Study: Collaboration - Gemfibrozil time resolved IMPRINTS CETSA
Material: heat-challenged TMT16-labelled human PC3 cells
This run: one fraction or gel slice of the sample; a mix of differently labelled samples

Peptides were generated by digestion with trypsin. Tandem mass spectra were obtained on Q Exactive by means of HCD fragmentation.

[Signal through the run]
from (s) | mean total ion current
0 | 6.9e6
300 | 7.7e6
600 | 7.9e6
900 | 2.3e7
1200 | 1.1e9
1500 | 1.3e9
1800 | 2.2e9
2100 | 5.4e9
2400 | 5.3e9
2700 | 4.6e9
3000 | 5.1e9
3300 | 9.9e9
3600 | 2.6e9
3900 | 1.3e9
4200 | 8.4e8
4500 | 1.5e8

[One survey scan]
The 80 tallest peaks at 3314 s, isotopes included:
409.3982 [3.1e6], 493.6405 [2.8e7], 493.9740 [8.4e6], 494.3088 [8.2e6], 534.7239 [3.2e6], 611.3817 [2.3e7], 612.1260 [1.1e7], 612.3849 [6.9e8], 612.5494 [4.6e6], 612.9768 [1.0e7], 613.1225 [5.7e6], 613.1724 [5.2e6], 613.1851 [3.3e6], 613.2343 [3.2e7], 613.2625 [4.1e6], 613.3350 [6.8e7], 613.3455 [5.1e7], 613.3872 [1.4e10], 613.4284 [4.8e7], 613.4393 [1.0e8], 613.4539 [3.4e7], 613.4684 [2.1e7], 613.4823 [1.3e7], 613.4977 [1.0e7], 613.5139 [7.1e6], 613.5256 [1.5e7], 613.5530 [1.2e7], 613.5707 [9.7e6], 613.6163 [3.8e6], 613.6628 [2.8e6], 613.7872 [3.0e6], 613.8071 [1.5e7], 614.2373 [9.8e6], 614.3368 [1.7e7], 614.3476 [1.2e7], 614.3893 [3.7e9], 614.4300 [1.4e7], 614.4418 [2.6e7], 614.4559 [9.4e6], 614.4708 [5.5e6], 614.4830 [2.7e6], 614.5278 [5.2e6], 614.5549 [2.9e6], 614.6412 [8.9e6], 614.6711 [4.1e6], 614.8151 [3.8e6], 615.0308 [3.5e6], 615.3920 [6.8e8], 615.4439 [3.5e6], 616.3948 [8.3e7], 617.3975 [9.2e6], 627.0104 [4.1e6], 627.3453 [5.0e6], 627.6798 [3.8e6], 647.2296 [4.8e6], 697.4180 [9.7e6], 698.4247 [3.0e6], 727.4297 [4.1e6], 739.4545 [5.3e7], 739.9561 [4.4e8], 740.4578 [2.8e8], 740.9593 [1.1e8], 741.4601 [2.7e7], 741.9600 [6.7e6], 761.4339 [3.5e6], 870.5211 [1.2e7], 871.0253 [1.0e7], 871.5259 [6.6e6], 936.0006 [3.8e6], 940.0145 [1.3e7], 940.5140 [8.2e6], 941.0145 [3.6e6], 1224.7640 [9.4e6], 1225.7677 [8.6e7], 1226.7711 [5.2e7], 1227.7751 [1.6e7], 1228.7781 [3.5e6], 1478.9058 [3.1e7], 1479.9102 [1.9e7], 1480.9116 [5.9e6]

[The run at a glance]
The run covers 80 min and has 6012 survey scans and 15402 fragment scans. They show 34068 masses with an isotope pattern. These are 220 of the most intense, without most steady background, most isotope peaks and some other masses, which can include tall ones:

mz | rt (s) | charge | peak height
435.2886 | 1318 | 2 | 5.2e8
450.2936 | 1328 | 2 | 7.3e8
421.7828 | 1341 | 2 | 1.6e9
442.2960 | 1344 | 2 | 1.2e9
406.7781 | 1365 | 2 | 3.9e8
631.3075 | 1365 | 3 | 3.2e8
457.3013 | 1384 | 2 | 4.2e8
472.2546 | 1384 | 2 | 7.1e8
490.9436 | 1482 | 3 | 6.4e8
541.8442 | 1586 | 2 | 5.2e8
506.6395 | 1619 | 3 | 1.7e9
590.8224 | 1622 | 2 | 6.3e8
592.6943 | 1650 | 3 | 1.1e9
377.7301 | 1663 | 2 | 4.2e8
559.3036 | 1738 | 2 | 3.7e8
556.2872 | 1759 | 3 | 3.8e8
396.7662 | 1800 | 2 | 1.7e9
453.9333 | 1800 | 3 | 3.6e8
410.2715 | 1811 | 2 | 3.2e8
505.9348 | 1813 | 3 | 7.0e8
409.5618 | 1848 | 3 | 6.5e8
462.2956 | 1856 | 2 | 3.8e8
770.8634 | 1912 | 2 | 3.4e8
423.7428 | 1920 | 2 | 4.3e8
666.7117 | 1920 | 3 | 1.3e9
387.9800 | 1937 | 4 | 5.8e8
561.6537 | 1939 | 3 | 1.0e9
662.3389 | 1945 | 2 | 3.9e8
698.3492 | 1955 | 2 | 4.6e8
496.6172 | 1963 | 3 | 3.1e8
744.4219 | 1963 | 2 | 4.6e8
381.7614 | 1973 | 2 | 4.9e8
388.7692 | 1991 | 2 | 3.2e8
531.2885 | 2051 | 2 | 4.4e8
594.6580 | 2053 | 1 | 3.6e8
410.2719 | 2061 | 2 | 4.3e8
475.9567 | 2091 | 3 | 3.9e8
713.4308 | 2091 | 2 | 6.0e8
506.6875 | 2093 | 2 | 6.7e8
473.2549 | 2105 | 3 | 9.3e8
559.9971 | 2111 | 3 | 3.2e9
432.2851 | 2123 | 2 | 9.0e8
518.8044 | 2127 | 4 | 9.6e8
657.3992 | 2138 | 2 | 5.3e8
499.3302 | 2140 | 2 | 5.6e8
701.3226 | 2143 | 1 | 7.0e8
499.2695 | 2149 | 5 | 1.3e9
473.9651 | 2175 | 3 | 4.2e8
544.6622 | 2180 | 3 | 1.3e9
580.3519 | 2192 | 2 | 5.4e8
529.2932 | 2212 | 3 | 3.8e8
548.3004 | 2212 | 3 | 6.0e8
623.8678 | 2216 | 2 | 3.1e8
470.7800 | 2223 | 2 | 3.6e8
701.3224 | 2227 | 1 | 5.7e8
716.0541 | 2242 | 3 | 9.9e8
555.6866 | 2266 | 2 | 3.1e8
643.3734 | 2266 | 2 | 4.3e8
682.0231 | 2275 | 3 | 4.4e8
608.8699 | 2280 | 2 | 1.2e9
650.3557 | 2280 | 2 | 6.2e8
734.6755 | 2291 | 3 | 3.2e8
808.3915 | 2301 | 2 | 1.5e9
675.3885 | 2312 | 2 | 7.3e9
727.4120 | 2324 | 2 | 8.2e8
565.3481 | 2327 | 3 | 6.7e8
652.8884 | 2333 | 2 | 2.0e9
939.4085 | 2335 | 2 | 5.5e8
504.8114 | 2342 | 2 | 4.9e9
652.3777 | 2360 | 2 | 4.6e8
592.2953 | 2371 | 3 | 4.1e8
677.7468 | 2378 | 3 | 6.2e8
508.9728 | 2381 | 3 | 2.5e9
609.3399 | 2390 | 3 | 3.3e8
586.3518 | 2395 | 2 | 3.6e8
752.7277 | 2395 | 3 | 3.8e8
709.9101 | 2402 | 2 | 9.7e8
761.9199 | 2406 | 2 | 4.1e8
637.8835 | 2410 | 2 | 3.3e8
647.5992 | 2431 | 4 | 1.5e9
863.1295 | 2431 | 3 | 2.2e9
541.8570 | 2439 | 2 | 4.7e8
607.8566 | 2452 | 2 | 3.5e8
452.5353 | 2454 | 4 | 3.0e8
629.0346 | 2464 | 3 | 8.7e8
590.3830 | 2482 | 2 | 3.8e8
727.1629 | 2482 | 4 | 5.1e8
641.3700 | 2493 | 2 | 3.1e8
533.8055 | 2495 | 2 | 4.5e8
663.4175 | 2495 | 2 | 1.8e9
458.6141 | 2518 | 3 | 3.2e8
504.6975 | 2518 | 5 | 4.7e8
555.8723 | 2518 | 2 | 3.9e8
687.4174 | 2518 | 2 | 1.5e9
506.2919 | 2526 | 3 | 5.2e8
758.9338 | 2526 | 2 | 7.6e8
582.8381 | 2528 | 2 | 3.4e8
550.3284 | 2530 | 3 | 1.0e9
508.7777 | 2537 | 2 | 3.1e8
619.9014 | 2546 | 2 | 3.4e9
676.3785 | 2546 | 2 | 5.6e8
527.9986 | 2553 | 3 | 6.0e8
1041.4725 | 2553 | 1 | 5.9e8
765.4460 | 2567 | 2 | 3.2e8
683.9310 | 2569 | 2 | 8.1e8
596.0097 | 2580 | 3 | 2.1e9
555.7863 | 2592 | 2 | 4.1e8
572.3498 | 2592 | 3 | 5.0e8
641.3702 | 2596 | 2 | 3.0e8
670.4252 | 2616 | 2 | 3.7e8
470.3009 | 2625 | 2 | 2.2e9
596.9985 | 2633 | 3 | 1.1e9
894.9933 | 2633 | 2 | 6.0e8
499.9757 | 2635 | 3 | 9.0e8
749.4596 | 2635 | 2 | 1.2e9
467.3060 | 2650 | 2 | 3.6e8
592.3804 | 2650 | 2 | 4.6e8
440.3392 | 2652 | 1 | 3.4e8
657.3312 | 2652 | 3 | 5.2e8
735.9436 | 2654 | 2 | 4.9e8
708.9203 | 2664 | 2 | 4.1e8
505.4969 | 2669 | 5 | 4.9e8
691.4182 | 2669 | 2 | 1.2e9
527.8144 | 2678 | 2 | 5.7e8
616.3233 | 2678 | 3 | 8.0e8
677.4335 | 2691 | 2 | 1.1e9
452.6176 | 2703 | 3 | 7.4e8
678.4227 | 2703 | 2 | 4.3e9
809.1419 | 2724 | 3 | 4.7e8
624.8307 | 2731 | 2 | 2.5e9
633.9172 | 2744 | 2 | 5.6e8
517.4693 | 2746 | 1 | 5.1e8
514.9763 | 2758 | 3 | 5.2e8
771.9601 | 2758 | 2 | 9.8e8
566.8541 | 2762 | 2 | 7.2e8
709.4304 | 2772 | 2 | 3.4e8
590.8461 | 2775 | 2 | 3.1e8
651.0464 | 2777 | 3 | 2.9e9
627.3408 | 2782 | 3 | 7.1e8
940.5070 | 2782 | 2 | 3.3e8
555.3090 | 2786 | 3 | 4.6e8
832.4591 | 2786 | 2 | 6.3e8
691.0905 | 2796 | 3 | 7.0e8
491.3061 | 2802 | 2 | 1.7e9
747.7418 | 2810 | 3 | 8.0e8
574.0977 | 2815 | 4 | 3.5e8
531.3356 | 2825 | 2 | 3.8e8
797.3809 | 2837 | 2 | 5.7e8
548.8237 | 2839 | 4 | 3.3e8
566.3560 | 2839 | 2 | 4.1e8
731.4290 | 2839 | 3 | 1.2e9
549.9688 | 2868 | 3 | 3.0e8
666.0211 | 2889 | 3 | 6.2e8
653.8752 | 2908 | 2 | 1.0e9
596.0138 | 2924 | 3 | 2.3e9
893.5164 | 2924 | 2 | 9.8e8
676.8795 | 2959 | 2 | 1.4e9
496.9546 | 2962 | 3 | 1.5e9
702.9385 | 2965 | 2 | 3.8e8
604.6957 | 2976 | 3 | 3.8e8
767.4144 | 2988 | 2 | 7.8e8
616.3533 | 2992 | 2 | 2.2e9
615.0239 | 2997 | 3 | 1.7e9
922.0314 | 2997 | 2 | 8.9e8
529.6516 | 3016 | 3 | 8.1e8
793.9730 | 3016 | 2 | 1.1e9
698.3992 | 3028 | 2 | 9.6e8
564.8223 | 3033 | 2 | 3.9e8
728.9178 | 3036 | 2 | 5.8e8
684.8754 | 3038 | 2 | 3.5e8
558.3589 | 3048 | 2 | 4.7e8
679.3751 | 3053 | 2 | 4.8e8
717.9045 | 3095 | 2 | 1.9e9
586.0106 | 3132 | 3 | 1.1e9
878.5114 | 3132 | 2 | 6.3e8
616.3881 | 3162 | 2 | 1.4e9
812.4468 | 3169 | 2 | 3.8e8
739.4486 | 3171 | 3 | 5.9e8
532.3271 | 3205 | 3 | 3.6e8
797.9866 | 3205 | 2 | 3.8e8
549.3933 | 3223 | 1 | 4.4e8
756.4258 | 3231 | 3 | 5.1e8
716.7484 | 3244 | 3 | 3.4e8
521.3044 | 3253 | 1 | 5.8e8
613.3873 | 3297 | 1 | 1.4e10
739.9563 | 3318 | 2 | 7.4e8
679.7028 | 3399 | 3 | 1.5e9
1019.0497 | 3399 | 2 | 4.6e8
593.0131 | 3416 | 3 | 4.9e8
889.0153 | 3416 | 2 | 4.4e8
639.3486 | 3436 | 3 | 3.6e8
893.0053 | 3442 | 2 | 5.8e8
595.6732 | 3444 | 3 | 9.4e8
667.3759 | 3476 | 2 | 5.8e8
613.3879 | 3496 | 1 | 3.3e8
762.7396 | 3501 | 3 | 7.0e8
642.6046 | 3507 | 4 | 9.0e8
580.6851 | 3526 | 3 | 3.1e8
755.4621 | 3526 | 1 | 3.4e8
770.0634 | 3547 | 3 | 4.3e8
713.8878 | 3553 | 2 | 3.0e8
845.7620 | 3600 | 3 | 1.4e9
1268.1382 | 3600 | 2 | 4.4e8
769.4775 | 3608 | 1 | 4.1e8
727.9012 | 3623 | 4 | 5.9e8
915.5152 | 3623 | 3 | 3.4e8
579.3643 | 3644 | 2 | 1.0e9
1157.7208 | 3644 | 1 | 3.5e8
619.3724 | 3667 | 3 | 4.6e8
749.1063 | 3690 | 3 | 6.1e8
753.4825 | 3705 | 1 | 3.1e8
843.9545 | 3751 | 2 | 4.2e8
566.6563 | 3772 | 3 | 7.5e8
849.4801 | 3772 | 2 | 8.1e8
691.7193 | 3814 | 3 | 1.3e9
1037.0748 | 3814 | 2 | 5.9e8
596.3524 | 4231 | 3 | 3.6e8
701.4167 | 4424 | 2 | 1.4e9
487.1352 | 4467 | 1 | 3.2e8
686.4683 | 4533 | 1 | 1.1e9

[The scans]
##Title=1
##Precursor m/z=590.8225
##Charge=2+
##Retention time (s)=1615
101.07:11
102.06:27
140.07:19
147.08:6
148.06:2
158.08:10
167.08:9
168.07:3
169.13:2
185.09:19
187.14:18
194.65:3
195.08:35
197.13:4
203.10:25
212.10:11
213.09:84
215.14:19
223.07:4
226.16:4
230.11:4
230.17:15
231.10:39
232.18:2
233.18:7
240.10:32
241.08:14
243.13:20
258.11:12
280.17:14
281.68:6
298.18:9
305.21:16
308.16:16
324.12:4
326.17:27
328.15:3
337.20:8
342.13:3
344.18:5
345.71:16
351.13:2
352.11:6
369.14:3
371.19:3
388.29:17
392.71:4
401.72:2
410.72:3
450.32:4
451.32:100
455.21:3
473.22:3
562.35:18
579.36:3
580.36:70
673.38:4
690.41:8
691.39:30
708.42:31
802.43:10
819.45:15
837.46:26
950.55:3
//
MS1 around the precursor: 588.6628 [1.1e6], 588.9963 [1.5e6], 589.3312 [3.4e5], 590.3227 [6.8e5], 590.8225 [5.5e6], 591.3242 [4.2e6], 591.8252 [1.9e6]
Candidate sequences:
#1 ETIEQEK(+304.21): 0.99
From: Thymosin beta-4 (TMSB4X, P62328) (or a close relative)
Fragment annotation: imm(Q) (101.07), a1 (102.06), internal-TI-CO (187.14), internal-TI-H2O (197.13), a2 (203.10), b2-H2O (213.09), internal-TI (215.14), internal-EQ-CO (230.11), b2 (231.10), internal-EQ-H2O (240.10), internal-IE (243.13), internal-EQ (258.11), tag ion (305.21), b3-H2O (326.17), b3 (344.18), internal-IEQ (371.19), y4-NH3^2 (410.72), y1 (451.32), b4-H2O (455.21), b4 (473.22), y2-H2O (562.35), y2 (580.36), y3-H2O (690.41), y3-NH3 (691.39), y3 (708.42), y4-H2O (819.45), y4 (837.46), y5 (950.55)

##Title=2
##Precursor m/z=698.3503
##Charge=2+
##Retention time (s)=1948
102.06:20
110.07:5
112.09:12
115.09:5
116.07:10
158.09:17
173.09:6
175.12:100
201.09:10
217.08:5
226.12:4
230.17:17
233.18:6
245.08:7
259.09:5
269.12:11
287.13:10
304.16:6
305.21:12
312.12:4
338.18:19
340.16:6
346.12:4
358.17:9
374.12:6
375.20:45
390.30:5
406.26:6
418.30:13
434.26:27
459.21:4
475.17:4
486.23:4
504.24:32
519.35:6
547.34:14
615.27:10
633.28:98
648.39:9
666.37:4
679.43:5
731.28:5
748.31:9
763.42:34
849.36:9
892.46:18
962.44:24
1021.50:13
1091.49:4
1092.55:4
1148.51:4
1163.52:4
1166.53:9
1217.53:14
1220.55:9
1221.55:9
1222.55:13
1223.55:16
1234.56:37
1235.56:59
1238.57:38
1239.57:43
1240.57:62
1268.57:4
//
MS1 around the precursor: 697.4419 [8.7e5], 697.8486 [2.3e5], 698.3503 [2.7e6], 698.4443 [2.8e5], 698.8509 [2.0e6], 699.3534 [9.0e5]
Candidate sequences:
#1 (+304.21)-ELTDEEAER: 0.99
From: Nuclear migration protein nudC (NUDC, Q9Y266)
Fragment annotation: imm(E) (102.06), imm(R-NH3) (112.09), y1-NH3 (158.09), internal-EA-CO (173.09), y1 (175.12), internal-EA (201.09), internal-TD (217.08), internal-DE (245.08), internal-EE (259.09), y2-NH3 (287.13), y2 (304.16), tag ion (305.21), internal-TDE (346.12), y3-NH3 (358.17), internal-DEE (374.12), y3 (375.20), a1 (406.26), b1 (434.26), internal-LTDE (459.21), internal-TDEE (475.17), y4-H2O (486.23), y4 (504.24), a2 (519.35), b2 (547.34), y5-H2O (615.27), y5 (633.28), b3 (648.39), y6-NH3 (731.28), y6 (748.31), b4 (763.42), y7 (849.36), b5 (892.46), y8 (962.44), b6 (1021.50), b7 (1092.55)

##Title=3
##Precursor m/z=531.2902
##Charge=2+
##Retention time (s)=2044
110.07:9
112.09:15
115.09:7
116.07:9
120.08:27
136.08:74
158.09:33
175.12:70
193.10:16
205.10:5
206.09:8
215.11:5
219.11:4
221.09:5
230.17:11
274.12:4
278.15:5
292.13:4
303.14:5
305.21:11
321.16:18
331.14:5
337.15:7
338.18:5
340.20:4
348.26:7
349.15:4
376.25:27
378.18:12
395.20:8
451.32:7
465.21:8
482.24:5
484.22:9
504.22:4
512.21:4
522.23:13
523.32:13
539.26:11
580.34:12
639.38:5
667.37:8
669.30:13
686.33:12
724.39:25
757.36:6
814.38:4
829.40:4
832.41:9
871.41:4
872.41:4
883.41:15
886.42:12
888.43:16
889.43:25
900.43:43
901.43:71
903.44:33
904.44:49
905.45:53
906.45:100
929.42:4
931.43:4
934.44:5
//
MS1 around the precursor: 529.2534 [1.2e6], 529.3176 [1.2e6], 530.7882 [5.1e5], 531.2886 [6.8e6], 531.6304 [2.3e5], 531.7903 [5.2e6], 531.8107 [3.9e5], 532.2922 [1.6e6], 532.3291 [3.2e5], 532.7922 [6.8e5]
Candidate sequences:
#1 (+304.21)-AFGSGYR: 0.99
From: Eukaryotic translation initiation factor 4B (EIF4B, P23588)
Fragment annotation: imm(R-NH3) (112.09), imm(F) (120.08), imm(Y) (136.08), y1-NH3 (158.09), y1 (175.12), internal-FGS-H2O (274.12), internal-FGS (292.13), tag ion (305.21), y2-NH3 (321.16), y2 (338.18), a1 (348.26), internal-FGSG (349.15), b1 (376.25), y3-NH3 (378.18), y3 (395.20), y4-NH3 (465.21), y4 (482.24), y5-NH3 (522.23), b2 (523.32), y5 (539.26), b3 (580.34), a4 (639.38), b4 (667.37), y6-NH3 (669.30), y6 (686.33), b5 (724.39)

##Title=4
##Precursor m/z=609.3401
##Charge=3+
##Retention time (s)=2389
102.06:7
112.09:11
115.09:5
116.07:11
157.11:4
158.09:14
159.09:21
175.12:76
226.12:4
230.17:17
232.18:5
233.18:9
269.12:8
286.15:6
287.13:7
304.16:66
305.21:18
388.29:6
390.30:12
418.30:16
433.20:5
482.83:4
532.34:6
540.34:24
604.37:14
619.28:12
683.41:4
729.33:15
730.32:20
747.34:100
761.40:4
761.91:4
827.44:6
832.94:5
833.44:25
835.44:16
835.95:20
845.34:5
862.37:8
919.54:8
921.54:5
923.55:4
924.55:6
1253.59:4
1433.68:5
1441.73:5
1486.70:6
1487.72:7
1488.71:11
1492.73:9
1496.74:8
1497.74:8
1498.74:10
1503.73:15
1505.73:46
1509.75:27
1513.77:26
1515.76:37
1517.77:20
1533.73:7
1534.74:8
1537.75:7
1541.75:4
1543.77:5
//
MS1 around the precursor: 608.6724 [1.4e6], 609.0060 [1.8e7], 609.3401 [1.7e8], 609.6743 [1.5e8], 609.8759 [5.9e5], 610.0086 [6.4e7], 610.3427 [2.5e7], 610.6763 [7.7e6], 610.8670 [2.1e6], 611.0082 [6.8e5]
Candidate sequences:
#1 (+304.21)-LNK(+304.21)DQWEER: 0.99
From: Moesin (MSN, P26038)
Fragment annotation: imm(E) (102.06), imm(R-NH3) (112.09), y1-H2O (157.11), y1-NH3 (158.09), imm(W) (159.09), y1 (175.12), y2-H2O (286.15), y2-NH3 (287.13), y2 (304.16), tag ion (305.21), a1 (390.30), b1 (418.30), y3 (433.20), b3^2 (482.83), b2 (532.34), b4^2 (540.34), b5^2 (604.37), y4 (619.28), y5-H2O (729.33), y5-NH3 (730.32), y5 (747.34), y6-NH3 (845.34), y6 (862.37)

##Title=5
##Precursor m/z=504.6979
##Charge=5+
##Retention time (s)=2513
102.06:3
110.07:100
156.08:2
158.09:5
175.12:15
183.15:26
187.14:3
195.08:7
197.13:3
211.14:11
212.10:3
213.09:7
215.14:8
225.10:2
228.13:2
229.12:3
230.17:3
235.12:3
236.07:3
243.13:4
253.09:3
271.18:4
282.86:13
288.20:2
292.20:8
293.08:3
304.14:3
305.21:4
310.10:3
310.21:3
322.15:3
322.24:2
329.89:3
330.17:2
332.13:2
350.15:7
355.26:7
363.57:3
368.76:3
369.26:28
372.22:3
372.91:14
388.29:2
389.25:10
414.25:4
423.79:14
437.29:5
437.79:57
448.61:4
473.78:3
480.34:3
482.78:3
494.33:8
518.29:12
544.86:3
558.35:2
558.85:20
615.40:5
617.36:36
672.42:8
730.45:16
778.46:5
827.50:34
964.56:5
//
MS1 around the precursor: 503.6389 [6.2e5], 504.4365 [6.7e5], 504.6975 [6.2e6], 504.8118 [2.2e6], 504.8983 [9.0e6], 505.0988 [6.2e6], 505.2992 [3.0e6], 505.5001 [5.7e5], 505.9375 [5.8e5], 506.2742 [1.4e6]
Candidate sequences:
#1 (+304.21)-K(+304.21)HLEINPDHPIVETLR: 0.99
From: Heat shock protein HSP 90-beta (HSP90AB1, P08238)
Fragment annotation: imm(E) (102.06), imm(H) (110.07), y1-NH3 (158.09), y1 (175.12), internal-PI-CO (183.15), internal-TL-CO (187.14), internal-TL-H2O (197.13), internal-PI (211.14), internal-NP (212.10), internal-PD (213.09), internal-TL (215.14), internal-DH-CO (225.10), internal-IN (228.13), internal-VE (229.12), internal-HP (235.12), internal-LE (243.13), internal-DH (253.09), y2-NH3 (271.18), y2 (288.20), b2^3 (292.20), tag ion (305.21), internal-PIV (310.21), b3^3 (329.89), internal-VET (330.17), internal-PDH (350.15), b1^2 (369.26), y3-NH3 (372.22), b4^3 (372.91), y3 (389.25), y7^2 (414.25), b2^2 (437.79), b6^3 (448.61), y8-H2O^2 (473.78), y8^2 (482.78), b3^2 (494.33), y4 (518.29), b4^2 (558.85), b5^2 (615.40), y5 (617.36), b6^2 (672.42), y6 (730.45), b8^2 (778.46), y7 (827.50), y8 (964.56)

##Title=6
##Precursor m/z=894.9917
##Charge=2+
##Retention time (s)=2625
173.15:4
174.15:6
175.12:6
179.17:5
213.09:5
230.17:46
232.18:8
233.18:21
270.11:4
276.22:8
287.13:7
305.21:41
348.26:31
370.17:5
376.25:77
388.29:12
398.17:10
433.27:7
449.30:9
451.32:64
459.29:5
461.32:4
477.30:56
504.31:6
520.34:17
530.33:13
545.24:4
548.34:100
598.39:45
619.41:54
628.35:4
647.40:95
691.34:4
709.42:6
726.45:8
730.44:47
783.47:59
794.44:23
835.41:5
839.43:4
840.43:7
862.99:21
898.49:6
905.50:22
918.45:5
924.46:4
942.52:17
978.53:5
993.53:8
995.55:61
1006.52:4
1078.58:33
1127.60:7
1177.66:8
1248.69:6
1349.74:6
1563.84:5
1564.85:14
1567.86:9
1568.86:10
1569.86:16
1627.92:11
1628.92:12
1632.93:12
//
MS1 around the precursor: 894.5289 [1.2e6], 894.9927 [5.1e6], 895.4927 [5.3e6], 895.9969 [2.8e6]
Candidate sequences:
#1 (+304.21)-ATAVM(+15.99)PDGQFK(+304.21): 0.99
From: Peroxiredoxin-1 (PRDX1, Q06830)
Fragment annotation: internal-PD (213.09), internal-PDG (270.11), tag ion (305.21), a1 (348.26), b1 (376.25), internal-PDGQ (398.17), a2 (449.30), y1 (451.32), b2-H2O (459.29), b2 (477.30), a3 (520.34), b3-H2O (530.33), internal-PDGQF (545.24), b3 (548.34), y2 (598.39), a4 (619.41), b4 (647.40), y3-NH3 (709.42), y3 (726.45), b5-CH4SO (730.44), y4 (783.47), b5 (794.44), precursor-CH4SO^2 (862.99), y5 (898.49), b7-CH4SO (942.52), y6-NH3 (978.53), y6 (995.55), b7 (1006.52), y7-CH4SO (1078.58), b9-CH4SO (1127.60), y8-CH4SO (1177.66), y9-CH4SO (1248.69), y10-CH4SO (1349.74)

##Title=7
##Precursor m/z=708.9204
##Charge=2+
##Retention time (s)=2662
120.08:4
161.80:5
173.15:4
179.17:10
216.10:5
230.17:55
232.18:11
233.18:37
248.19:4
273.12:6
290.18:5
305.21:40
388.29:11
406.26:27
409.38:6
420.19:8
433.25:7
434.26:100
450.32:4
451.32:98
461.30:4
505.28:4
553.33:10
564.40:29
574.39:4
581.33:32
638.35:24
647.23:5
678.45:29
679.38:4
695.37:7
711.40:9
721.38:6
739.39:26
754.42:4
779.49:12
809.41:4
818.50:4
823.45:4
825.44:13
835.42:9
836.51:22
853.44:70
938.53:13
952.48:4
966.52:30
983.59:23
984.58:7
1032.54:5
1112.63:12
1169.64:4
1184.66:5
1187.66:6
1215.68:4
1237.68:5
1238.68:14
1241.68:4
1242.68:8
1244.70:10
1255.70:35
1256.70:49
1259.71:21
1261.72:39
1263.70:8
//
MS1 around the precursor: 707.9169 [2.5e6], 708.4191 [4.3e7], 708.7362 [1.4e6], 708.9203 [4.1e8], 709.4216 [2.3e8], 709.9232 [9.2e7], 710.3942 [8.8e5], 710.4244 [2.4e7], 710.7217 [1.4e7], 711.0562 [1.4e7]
Candidate sequences:
#1 (+304.21)-EFGTNIK(+304.21): 0.99
From: Endoplasmin (HSP90B1, P14625) (or a close relative)
Fragment annotation: imm(F) (120.08), internal-TN (216.10), internal-GTN (273.12), tag ion (305.21), a1 (406.26), internal-FGTN (420.19), b1 (434.26), y1 (451.32), a2 (553.33), y2 (564.40), b2 (581.33), b3 (638.35), y3 (678.45), a4 (711.40), b4-H2O (721.38), b4 (739.39), y4 (779.49), y5-H2O (818.50), a5 (825.44), b5-H2O (835.42), y5 (836.51), b5 (853.44), a6 (938.53), b6 (966.52), y6 (983.59)

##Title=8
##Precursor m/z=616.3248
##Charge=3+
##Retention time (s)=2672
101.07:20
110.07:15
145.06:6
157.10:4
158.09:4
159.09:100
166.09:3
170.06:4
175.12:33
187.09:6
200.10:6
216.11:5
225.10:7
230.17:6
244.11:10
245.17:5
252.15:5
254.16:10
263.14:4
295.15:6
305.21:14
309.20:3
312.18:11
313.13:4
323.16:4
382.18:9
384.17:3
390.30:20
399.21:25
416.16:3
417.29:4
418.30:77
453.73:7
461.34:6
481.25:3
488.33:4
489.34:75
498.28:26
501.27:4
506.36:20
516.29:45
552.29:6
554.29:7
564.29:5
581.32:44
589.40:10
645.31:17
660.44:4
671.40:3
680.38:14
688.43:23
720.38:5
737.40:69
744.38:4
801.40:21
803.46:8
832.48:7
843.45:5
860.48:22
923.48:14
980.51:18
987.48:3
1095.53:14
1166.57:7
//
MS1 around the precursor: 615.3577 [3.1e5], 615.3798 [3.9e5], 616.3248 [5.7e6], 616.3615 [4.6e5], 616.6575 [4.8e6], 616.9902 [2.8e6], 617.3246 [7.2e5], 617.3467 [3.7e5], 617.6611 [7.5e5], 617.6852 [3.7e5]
Candidate sequences:
#1 (+304.21)-LAQAN(+0.98)GWGVM(+15.99)VSHR: 0.99
From: Alpha-enolase (ENO1, P06733)
Fragment annotation: imm(Q) (101.07), imm(H) (110.07), internal-GV (157.10), y1-NH3 (158.09), imm(W) (159.09), y1 (175.12), internal-AQ (200.10), internal-GW-CO (216.11), internal-SH (225.10), internal-GW (244.11), y2-NH3 (295.15), tag ion (305.21), y2 (312.18), y5^2 (323.16), y3-NH3 (382.18), a1 (390.30), y3 (399.21), internal-N(+0.98)GWG (416.16), b1 (418.30), a2 (461.34), y4-NH3 (481.25), b2 (489.34), y4 (498.28), y5-CH4SO (581.32), a3 (589.40), y5 (645.31), a4 (660.44), b4-NH3 (671.40), y6-CH4SO (680.38), b4 (688.43), y7-CH4SO (737.40), y6 (744.38), y7 (801.40), b5 (803.46), a6 (832.48), b6-NH3 (843.45), b6 (860.48), y8-CH4SO (923.48), y9-CH4SO (980.51), y8 (987.48), y10-CH4SO (1095.53), y11-CH4SO (1166.57)

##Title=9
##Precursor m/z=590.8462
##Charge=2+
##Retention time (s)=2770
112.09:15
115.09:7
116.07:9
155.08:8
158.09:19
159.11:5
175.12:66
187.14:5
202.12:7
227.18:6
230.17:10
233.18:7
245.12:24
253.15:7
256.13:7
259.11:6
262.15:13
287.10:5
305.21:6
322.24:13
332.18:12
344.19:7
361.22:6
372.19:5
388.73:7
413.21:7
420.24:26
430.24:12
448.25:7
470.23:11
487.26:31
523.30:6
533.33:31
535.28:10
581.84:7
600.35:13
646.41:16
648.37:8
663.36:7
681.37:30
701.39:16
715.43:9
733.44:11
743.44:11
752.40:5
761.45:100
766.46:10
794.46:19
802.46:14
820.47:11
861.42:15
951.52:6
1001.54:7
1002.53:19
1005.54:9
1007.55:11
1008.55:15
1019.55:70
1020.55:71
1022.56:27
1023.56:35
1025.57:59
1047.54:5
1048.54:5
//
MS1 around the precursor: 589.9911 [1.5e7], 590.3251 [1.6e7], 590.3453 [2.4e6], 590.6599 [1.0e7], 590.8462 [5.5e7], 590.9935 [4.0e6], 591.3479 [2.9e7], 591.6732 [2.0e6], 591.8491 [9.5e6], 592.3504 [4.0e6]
Candidate sequences:
#1 (+304.21)-DLLSSVSR: 0.99
From: Annexin A7 (ANXA7, P20073)
Fragment annotation: imm(R-NH3) (112.09), y1-NH3 (158.09), y1 (175.12), y2-NH3 (245.12), y2 (262.15), tag ion (305.21), y3-NH3 (344.19), y3 (361.22), b1 (420.24), y4-H2O (430.24), y4 (448.25), b2 (533.33), y5 (535.28), precursor-H2O^2 (581.84), b3 (646.41), y6 (648.37), b4-H2O (715.43), b4 (733.44), y7-H2O (743.44), y7 (761.45), b5-H2O (802.46), b5 (820.47)

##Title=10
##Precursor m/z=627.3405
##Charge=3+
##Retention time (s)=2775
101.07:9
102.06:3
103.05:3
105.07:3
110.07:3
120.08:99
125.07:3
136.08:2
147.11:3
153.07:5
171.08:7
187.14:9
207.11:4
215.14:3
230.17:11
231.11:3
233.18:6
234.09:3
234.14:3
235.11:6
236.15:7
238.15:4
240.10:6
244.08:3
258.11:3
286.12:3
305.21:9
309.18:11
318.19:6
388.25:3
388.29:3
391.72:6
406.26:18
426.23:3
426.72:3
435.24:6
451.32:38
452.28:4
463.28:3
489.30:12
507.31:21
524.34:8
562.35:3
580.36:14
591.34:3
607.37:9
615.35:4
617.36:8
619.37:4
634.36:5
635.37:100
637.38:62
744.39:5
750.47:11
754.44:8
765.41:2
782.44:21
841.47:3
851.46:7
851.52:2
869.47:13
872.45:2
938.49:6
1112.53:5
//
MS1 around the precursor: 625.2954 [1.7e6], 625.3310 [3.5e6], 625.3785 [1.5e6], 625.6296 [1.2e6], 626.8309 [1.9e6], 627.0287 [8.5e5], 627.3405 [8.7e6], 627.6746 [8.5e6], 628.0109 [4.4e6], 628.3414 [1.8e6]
Candidate sequences:
#1 (+304.21)-TTQFSC(+57.02)TLGEK(+304.21): 0.99
From: Fatty acid-binding protein 5 (FABP5, Q01469)
Fragment annotation: imm(Q) (101.07), imm(E) (102.06), imm(F) (120.08), internal-TL-CO (187.14), internal-FS-CO (207.11), internal-TL (215.14), internal-FS (235.11), tag ion (305.21), b1 (406.26), y1 (451.32), b2-H2O (489.30), b2 (507.31), y2-H2O (562.35), y2 (580.36), a3 (607.37), b3-H2O (617.36), y3-H2O (619.37), b3 (635.37), y3 (637.38), y4 (750.47), a4 (754.44), b4-NH3 (765.41), b4 (782.44), a5 (841.47), b5-H2O (851.46), y5 (851.52), b5 (869.47), b7-H2O (1112.53)

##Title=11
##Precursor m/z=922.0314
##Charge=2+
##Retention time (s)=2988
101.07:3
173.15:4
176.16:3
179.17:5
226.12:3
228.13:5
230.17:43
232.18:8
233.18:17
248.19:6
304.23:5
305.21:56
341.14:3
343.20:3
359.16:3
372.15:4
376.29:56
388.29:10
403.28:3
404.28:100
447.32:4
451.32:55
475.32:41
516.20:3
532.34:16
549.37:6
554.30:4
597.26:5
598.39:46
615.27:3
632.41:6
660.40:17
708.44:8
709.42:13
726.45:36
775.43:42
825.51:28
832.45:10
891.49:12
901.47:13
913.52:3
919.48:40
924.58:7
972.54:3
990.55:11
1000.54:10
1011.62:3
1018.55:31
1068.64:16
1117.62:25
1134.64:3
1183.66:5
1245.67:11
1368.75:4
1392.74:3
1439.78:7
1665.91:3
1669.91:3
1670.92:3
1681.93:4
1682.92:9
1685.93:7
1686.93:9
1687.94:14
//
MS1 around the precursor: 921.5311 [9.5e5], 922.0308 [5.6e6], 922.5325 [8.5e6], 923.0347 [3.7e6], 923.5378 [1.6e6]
Candidate sequences:
#1 (+304.21)-VAGQDGSVVQFK(+304.21): 0.99
From: Small ubiquitin-related modifier 3 (SUMO3, P55854) (or a close relative)
Fragment annotation: imm(Q) (101.07), internal-VQ (228.13), tag ion (305.21), internal-GSVV (343.20), internal-DGSV (359.16), internal-AGQD (372.15), a1 (376.29), b1 (404.28), a2 (447.32), y1 (451.32), b2 (475.32), b3 (532.34), y2 (598.39), a4 (632.41), b4 (660.40), y3-H2O (708.44), y3-NH3 (709.42), y3 (726.45), b5 (775.43), y4 (825.51), b6 (832.45), a7 (891.49), b7-H2O (901.47), precursor-NH3^2 (913.52), b7 (919.48), y5 (924.58), a8 (990.55), b8-H2O (1000.54), y6 (1011.62), b8 (1018.55), y7 (1068.64), b9 (1117.62), y8 (1183.66), b10 (1245.67), y10 (1368.75), b11 (1392.74), y11 (1439.78)

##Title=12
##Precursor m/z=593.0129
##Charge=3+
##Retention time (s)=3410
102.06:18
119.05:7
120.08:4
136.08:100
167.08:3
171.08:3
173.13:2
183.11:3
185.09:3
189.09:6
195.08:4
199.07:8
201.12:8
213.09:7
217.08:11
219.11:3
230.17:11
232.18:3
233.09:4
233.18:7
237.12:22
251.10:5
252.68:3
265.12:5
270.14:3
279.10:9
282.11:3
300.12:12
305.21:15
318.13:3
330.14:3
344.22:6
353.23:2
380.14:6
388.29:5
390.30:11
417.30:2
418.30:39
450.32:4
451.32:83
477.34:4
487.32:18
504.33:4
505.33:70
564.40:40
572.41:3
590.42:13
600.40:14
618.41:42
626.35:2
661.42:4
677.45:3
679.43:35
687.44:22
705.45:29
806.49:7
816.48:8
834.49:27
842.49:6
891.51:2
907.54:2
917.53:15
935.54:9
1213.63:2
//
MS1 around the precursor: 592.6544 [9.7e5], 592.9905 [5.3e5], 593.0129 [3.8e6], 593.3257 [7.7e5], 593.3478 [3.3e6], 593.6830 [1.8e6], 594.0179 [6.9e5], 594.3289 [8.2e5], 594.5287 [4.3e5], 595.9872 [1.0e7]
Candidate sequences:
#1 (+304.21)-LSISETYDLK(+304.21): 0.99
From: Alpha-1-antiproteinase (SERPINA1, P34955, Bos taurus), a common contaminant
Fragment annotation: imm(E) (102.06), imm(Y) (136.08), internal-SI-CO (173.13), internal-SI-H2O (183.11), internal-SE-CO (189.09), internal-SE-H2O (199.07), internal-SI (201.12), internal-SE (217.08), internal-TY-CO (237.12), internal-YD-CO (251.10), internal-TY (265.12), internal-YD (279.10), internal-SET-H2O (300.12), tag ion (305.21), internal-SET (318.13), internal-TYD (380.14), a1 (390.30), b1 (418.30), y1 (451.32), a2 (477.34), b2-H2O (487.32), b2 (505.33), y2 (564.40), a3 (590.42), b3-H2O (600.40), b3 (618.41), y3-H2O (661.42), a4 (677.45), y3 (679.43), b4-H2O (687.44), b4 (705.45), a5 (806.49), b5-H2O (816.48), b5 (834.49), y4 (842.49), a6 (907.54), b6-H2O (917.53), b6 (935.54), b8 (1213.63)

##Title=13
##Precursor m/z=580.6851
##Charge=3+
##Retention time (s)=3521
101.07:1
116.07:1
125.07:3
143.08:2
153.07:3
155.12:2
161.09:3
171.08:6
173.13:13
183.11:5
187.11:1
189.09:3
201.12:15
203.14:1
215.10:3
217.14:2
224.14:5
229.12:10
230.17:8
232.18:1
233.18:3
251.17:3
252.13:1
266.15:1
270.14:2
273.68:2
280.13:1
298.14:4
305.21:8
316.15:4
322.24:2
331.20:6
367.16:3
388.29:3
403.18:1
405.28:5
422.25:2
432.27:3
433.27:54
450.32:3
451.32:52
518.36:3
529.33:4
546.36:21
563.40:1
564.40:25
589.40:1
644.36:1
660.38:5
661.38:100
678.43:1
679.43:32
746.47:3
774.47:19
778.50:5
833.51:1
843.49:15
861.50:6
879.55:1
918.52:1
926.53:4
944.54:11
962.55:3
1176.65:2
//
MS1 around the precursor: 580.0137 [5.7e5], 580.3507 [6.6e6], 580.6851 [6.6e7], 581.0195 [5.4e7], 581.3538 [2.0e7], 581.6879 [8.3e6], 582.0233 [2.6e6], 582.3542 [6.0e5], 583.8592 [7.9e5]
Candidate sequences:
#1 (+304.21)-QIDLSTVDLK(+304.21): 0.99
From: Mesencephalic astrocyte-derived neurotrophic factor (MANF, P55145)
Fragment annotation: imm(Q) (101.07), internal-ST-CO (161.09), internal-ST-H2O (171.08), internal-LS-CO (173.13), internal-LS-H2O (183.11), internal-VD-CO (187.11), internal-ST (189.09), internal-LS (201.12), internal-VD (215.10), internal-ID (229.12), internal-DLS-H2O (298.14), tag ion (305.21), internal-DLS (316.15), internal-STVD (403.18), a1 (405.28), b1 (433.27), y1 (451.32), a2 (518.36), b2-NH3 (529.33), b2 (546.36), y2 (564.40), b3-NH3 (644.36), b3 (661.38), y3 (679.43), a4 (746.47), b4 (774.47), y4 (778.50), a5 (833.51), b5-H2O (843.49), b5 (861.50), y5 (879.55), b6-H2O (944.54), b6 (962.55), b8 (1176.65)

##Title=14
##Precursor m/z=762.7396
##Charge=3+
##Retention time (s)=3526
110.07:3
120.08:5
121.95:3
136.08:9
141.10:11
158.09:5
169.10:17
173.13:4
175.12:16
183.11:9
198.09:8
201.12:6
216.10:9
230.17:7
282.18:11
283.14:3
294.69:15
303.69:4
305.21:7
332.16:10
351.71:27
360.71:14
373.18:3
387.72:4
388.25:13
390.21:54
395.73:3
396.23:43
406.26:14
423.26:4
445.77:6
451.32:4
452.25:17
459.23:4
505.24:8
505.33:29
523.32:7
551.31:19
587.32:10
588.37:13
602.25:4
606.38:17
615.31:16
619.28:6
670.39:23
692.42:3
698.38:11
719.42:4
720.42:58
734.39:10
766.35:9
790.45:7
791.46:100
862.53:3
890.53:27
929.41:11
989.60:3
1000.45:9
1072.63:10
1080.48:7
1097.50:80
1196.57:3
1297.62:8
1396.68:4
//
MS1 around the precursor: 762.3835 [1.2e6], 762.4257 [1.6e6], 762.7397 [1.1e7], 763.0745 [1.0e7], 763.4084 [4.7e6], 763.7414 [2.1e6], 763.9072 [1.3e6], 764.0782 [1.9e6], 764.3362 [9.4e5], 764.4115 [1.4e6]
Candidate sequences:
#1 (+304.21)-TVTNAVVTVPAYFNDSQR: 0.99
From: Heat shock cognate 71 kDa protein (HSPA8, P11142)
Fragment annotation: imm(F) (120.08), imm(Y) (136.08), internal-PA-CO (141.10), y1-NH3 (158.09), internal-PA (169.10), internal-VT-CO (173.13), y1 (175.12), internal-VT-H2O (183.11), internal-TN-H2O (198.09), internal-VT (201.12), internal-TN (216.10), tag ion (305.21), internal-PAY (332.16), y3-NH3 (373.18), y3 (390.21), b1 (406.26), y4 (505.24), b2 (505.33), b3-H2O (588.37), y5-NH3 (602.25), b3 (606.38), y5 (619.28), a4 (692.42), b4 (720.42), y6 (766.35), b5 (791.46), a6 (862.53), b6 (890.53), y7 (929.41), b7 (989.60), y8 (1000.45), b8-H2O (1072.63), y9-NH3 (1080.48), y9 (1097.50), y10 (1196.57), y11 (1297.62), y12 (1396.68)

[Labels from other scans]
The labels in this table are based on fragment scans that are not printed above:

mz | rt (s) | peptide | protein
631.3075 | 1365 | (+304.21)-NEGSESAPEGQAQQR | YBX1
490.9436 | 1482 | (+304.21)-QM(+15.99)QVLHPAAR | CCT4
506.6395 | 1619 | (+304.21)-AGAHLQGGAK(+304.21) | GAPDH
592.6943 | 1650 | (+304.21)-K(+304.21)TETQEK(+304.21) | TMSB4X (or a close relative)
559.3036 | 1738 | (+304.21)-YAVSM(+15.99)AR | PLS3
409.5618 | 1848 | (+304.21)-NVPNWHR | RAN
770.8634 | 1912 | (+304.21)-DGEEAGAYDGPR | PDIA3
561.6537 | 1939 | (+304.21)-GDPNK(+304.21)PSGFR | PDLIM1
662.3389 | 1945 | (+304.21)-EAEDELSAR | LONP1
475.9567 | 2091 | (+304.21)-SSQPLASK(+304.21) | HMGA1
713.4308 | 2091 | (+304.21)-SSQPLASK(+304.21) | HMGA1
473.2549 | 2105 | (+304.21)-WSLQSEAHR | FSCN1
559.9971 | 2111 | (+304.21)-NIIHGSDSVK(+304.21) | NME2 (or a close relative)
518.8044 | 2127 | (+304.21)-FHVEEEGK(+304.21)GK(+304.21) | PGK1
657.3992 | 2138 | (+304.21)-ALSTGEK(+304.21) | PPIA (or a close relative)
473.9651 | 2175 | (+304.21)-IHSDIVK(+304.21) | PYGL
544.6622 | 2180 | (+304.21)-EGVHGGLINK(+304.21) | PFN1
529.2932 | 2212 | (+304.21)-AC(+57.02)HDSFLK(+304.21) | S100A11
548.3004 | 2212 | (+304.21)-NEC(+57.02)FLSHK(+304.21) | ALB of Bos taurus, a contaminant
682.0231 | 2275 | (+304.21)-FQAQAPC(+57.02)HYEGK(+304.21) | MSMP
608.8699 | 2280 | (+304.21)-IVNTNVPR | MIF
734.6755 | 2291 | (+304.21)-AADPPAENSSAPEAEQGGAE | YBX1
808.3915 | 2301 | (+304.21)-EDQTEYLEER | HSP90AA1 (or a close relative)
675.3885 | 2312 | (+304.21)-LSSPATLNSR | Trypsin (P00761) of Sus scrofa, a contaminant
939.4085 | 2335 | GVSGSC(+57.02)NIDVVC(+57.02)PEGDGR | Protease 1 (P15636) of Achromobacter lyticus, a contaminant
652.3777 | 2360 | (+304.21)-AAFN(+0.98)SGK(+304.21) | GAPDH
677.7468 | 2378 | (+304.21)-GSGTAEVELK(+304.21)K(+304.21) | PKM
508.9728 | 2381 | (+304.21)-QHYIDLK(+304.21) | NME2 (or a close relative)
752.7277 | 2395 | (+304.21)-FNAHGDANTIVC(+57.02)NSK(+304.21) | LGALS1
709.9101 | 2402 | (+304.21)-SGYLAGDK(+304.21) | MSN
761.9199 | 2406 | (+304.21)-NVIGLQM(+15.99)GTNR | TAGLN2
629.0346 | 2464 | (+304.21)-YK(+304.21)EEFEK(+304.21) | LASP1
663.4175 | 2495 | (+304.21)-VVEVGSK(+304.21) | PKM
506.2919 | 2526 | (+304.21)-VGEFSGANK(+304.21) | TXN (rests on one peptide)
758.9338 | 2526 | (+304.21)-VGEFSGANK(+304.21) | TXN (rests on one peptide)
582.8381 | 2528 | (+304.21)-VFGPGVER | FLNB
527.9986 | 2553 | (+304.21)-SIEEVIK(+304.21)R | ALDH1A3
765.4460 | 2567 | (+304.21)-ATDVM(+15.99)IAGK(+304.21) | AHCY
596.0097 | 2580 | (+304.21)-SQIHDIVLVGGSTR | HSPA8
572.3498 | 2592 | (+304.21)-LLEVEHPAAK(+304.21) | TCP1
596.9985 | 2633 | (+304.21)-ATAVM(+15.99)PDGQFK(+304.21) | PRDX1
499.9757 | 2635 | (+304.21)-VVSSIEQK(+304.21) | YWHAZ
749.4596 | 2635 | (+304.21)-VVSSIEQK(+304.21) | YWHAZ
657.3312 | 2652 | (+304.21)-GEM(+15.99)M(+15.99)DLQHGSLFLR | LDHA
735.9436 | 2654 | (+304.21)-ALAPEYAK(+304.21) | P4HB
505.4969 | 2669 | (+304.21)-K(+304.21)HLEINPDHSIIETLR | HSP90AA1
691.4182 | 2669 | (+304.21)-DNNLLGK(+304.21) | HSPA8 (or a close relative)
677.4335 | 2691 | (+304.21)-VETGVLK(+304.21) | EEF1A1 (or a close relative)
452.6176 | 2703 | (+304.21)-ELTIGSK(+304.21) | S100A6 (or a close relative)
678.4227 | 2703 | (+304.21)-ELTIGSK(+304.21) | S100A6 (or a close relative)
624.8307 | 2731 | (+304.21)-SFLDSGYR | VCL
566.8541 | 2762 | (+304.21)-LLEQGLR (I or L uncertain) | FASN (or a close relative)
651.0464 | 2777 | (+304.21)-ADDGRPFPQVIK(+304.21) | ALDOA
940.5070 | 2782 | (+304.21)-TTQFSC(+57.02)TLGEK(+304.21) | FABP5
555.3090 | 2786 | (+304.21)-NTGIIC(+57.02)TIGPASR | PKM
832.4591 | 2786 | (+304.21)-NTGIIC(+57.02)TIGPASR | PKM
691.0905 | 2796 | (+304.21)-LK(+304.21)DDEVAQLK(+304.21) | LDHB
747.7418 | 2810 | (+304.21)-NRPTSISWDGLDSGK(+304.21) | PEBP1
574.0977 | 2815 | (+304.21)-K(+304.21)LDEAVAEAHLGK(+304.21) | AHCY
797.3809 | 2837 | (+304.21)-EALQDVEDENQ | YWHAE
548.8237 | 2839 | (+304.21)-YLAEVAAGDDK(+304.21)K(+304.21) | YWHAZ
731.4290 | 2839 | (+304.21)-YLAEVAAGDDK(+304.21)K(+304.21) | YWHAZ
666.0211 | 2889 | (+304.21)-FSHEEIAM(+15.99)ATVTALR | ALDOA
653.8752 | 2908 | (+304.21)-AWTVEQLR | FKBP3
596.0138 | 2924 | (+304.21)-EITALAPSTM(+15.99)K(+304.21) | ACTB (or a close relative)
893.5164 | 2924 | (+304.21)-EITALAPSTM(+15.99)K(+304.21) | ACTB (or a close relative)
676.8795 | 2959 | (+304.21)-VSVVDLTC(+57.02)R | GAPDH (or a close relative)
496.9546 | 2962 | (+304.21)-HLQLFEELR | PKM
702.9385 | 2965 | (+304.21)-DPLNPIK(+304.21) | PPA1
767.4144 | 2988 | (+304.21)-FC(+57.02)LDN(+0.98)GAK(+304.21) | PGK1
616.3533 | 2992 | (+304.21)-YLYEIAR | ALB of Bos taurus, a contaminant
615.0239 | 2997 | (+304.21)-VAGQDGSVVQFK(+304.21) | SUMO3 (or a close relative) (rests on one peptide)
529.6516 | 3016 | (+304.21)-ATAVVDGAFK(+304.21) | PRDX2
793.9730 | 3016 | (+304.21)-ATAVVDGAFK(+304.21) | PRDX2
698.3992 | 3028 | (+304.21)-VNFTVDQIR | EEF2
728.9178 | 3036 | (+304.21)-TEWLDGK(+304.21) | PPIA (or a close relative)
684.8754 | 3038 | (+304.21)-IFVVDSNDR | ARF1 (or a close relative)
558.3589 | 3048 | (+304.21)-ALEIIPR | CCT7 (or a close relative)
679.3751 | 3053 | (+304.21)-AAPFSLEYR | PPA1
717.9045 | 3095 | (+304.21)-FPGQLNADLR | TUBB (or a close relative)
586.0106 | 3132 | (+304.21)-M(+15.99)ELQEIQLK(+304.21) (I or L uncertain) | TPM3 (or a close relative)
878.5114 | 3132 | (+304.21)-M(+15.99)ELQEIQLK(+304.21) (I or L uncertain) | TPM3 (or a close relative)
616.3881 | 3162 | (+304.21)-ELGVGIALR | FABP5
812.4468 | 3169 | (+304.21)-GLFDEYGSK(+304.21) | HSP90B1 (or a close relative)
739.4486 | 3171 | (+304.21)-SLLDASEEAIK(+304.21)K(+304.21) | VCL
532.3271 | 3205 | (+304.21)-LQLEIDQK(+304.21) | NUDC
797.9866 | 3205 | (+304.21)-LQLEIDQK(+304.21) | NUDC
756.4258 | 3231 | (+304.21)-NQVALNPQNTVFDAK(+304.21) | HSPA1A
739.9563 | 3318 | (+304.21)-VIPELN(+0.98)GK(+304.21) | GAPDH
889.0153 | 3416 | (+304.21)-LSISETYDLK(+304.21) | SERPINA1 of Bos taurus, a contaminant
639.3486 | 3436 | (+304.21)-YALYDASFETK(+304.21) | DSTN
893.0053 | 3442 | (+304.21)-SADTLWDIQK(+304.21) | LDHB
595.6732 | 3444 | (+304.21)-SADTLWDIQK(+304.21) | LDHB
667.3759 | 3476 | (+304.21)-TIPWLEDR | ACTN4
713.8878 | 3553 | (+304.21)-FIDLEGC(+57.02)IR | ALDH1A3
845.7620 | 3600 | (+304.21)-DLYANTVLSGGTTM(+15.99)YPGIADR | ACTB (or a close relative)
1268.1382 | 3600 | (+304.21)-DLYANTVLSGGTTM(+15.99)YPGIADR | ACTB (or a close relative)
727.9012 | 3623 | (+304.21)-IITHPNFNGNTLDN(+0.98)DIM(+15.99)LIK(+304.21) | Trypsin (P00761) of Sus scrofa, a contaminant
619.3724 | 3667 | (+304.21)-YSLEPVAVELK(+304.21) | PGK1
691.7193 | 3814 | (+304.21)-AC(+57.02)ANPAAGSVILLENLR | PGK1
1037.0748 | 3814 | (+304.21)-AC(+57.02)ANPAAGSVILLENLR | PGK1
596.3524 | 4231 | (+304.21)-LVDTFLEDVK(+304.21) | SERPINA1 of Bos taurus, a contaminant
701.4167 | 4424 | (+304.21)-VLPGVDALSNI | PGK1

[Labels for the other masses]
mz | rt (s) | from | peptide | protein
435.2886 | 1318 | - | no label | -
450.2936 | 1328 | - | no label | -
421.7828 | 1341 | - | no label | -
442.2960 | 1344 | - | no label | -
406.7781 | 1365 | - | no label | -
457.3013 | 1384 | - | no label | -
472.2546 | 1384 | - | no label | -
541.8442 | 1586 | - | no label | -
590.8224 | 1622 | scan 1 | ETIEQEK(+304.21) | TMSB4X (or a close relative)
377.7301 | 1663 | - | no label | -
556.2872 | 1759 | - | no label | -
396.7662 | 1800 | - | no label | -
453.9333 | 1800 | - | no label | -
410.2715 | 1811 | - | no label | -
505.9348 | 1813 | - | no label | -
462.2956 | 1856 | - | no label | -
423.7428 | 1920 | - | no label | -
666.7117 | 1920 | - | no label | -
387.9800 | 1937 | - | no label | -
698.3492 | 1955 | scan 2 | (+304.21)-ELTDEEAER | NUDC
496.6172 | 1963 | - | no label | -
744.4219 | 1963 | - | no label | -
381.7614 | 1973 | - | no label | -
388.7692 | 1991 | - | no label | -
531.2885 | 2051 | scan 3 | (+304.21)-AFGSGYR | EIF4B
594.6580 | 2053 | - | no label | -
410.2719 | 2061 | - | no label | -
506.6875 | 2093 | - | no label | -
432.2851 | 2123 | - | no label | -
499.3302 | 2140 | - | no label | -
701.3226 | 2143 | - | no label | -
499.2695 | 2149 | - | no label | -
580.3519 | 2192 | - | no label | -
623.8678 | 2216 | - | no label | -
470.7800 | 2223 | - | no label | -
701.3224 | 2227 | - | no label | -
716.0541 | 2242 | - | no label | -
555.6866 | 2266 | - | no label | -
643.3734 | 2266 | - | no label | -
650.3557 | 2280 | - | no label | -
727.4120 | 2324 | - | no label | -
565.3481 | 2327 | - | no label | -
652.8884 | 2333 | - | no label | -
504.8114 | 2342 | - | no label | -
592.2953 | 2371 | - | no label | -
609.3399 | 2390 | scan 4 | (+304.21)-LNK(+304.21)DQWEER | MSN
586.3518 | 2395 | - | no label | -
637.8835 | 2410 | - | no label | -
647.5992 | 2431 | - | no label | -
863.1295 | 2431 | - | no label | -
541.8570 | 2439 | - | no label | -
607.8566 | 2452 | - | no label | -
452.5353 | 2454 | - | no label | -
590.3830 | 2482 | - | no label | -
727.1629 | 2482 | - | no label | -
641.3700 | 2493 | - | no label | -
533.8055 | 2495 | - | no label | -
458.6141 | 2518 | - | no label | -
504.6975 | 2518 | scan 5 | (+304.21)-K(+304.21)HLEINPDHPIVETLR | HSP90AB1
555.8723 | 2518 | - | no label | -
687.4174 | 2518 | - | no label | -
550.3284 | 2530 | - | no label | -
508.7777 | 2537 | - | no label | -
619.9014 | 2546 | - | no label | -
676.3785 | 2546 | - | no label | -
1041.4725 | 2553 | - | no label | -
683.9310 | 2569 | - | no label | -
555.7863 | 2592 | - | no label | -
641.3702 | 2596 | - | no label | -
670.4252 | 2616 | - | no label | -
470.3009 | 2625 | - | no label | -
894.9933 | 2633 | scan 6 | (+304.21)-ATAVM(+15.99)PDGQFK(+304.21) | PRDX1
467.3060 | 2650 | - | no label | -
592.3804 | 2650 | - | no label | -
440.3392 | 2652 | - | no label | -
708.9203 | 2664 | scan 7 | (+304.21)-EFGTNIK(+304.21) | HSP90B1 (or a close relative)
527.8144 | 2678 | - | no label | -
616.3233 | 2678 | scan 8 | (+304.21)-LAQAN(+0.98)GWGVM(+15.99)VSHR | ENO1
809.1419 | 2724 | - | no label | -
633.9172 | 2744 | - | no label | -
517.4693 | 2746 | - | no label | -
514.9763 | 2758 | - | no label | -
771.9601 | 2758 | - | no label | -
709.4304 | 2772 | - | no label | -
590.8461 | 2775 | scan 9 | (+304.21)-DLLSSVSR | ANXA7
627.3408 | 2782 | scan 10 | (+304.21)-TTQFSC(+57.02)TLGEK(+304.21) | FABP5
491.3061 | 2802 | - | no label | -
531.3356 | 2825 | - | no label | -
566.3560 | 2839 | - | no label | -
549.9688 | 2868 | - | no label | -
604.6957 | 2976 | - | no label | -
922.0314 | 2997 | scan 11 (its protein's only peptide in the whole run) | (+304.21)-VAGQDGSVVQFK(+304.21) | SUMO3 (or a close relative) (rests on one peptide)
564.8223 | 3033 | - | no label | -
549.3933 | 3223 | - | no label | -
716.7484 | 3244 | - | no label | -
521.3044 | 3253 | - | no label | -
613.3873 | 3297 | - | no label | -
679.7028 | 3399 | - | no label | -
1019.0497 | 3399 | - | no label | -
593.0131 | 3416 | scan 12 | (+304.21)-LSISETYDLK(+304.21) | SERPINA1 of Bos taurus, a contaminant
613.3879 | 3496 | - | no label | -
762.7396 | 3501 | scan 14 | (+304.21)-TVTNAVVTVPAYFNDSQR | HSPA8
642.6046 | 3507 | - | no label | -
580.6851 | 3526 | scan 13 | (+304.21)-QIDLSTVDLK(+304.21) | MANF
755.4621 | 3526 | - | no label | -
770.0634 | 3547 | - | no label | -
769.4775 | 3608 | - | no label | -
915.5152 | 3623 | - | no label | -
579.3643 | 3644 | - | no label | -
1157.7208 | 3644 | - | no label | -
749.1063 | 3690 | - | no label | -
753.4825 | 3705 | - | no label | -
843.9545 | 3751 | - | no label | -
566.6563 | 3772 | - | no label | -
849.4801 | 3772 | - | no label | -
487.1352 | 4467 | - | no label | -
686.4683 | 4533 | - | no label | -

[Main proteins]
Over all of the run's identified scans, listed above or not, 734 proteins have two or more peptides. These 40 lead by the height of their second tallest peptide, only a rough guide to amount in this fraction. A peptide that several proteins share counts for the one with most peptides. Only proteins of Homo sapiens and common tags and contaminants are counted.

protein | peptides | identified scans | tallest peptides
Nucleoside diphosphate kinase B (NME2, P22392) | 9 | 16 | 3.2e9 2.5e9 6.1e7
Pyruvate kinase PKM (PKM, P14618) | 18 | 43 | 1.8e9 1.5e9 1.3e9
Glyceraldehyde-3-phosphate dehydrogenase (GAPDH, P04406) | 19 | 47 | 1.7e9 1.4e9 7.4e8
Actin, cytoplasmic 1 (ACTB, P60709) (or a close relative) | 16 | 40 | 2.3e9 1.4e9 4.7e8
Phosphoglycerate kinase 1 (PGK1, P00558) | 19 | 42 | 1.4e9 1.3e9 9.6e8
Heat shock cognate 71 kDa protein (HSPA8, P11142) | 13 | 31 | 2.1e9 1.2e9 1.1e9
14-3-3 protein zeta/delta (YWHAZ, P63104) | 9 | 15 | 1.2e9 1.2e9 1.3e8
Elongation factor 2 (EEF2, P13639) | 11 | 18 | 1.1e9 9.6e8 2.1e8
Fatty acid-binding protein 5 (FABP5, Q01469) | 6 | 16 | 1.4e9 7.1e8 3.7e7
L-lactate dehydrogenase B chain (LDHB, P07195) | 4 | 17 | 9.4e8 7.0e8 4.2e7
Thymosin beta-4 (TMSB4X, P62328) | 3 | 7 | 1.1e9 6.3e8 1.5e7
Fructose-bisphosphate aldolase A (ALDOA, P04075) | 8 | 26 | 2.9e9 6.2e8 8.7e7
Albumin (ALB, P02769, Bos taurus), a common contaminant | 9 | 14 | 2.2e9 6.0e8 1.6e8
Vinculin (VCL, P18206) | 23 | 37 | 2.5e9 5.9e8 3.0e8
Trypsin (P00761, Sus scrofa), a common contaminant | 11 | 33 | 7.3e9 5.9e8 1.0e8
Peptidyl-prolyl cis-trans isomerase A (PPIA, P62937) | 7 | 20 | 5.8e8 5.3e8 3.2e8
Heat shock protein HSP 90-alpha (HSP90AA1, P07900) | 12 | 23 | 1.5e9 4.9e8 2.1e8
Retinaldehyde dehydrogenase 3 (ALDH1A3, P47895) | 11 | 15 | 6.0e8 4.5e8 3.0e8
Endoplasmin (HSP90B1, P14625) | 8 | 16 | 4.1e8 3.8e8 3.0e8
Inorganic pyrophosphatase (PPA1, Q15181) | 6 | 12 | 4.8e8 3.8e8 7.2e7
Nuclear migration protein nudC (NUDC, Q9Y266) | 5 | 7 | 4.6e8 3.8e8 5.4e7
Alpha-enolase (ENO1, P06733) | 16 | 42 | 8.0e8 3.6e8 1.5e8
Alpha-1-antiproteinase (SERPINA1, P34955, Bos taurus), a common contaminant | 3 | 7 | 4.9e8 3.6e8 2.4e7
Moesin (MSN, P26038) | 8 | 16 | 9.7e8 3.3e8 1.4e8
Y-box-binding protein 1 (YBX1, P67809) | 6 | 15 | 3.2e8 3.2e8 8.3e7
Adenosylhomocysteinase (AHCY, P23526) | 8 | 13 | 3.5e8 3.2e8 1.0e8
Filamin-B (FLNB, O75369) | 26 | 41 | 3.4e8 2.9e8 2.3e8
Heat shock 70 kDa protein 1A (HSPA1A, P0DMV8) | 9 | 13 | 5.1e8 2.8e8 2.7e8
Protease 1 (P15636, Achromobacter lyticus), a common contaminant | 15 | 32 | 5.5e8 2.6e8 2.4e8
Microtubule-associated protein 4 (MAP4, P27816) | 12 | 20 | 2.8e8 2.5e8 2.3e8
Glycogen phosphorylase, brain form (PYGB, P11216) | 20 | 30 | 4.3e8 2.4e8 2.1e8
Isoform 2 of Tropomyosin alpha-3 chain (TPM3, P06753-2) (or a close relative) | 8 | 19 | 1.1e9 2.2e8 1.5e8
Ubiquitin-ribosomal protein eL40 fusion protein (UBA52, P62987) (or a close relative) | 2 | 11 | 3.8e9 2.2e8
T-complex protein 1 subunit eta (CCT7, Q99832) | 11 | 20 | 4.7e8 2.0e8 1.8e8
26S proteasome regulatory subunit 4 (PSMC1, P62191) | 3 | 6 | 3.3e8 1.9e8 1.9e7
Cytoplasmic dynein 1 heavy chain 1 (DYNC1H1, Q14204) | 29 | 36 | 2.1e8 1.8e8 1.8e8
Myosin-9 (MYH9, P35579) | 23 | 39 | 2.7e8 1.7e8 1.2e8
T-complex protein 1 subunit epsilon (CCT5, P48643) | 10 | 16 | 2.8e8 1.6e8 1.1e8
Lon protease homolog, mitochondrial (LONP1, P36776) | 5 | 7 | 3.9e8 1.6e8 4.5e7
T-complex protein 1 subunit theta (CCT8, P50990) | 9 | 15 | 3.7e8 1.5e8 1.2e8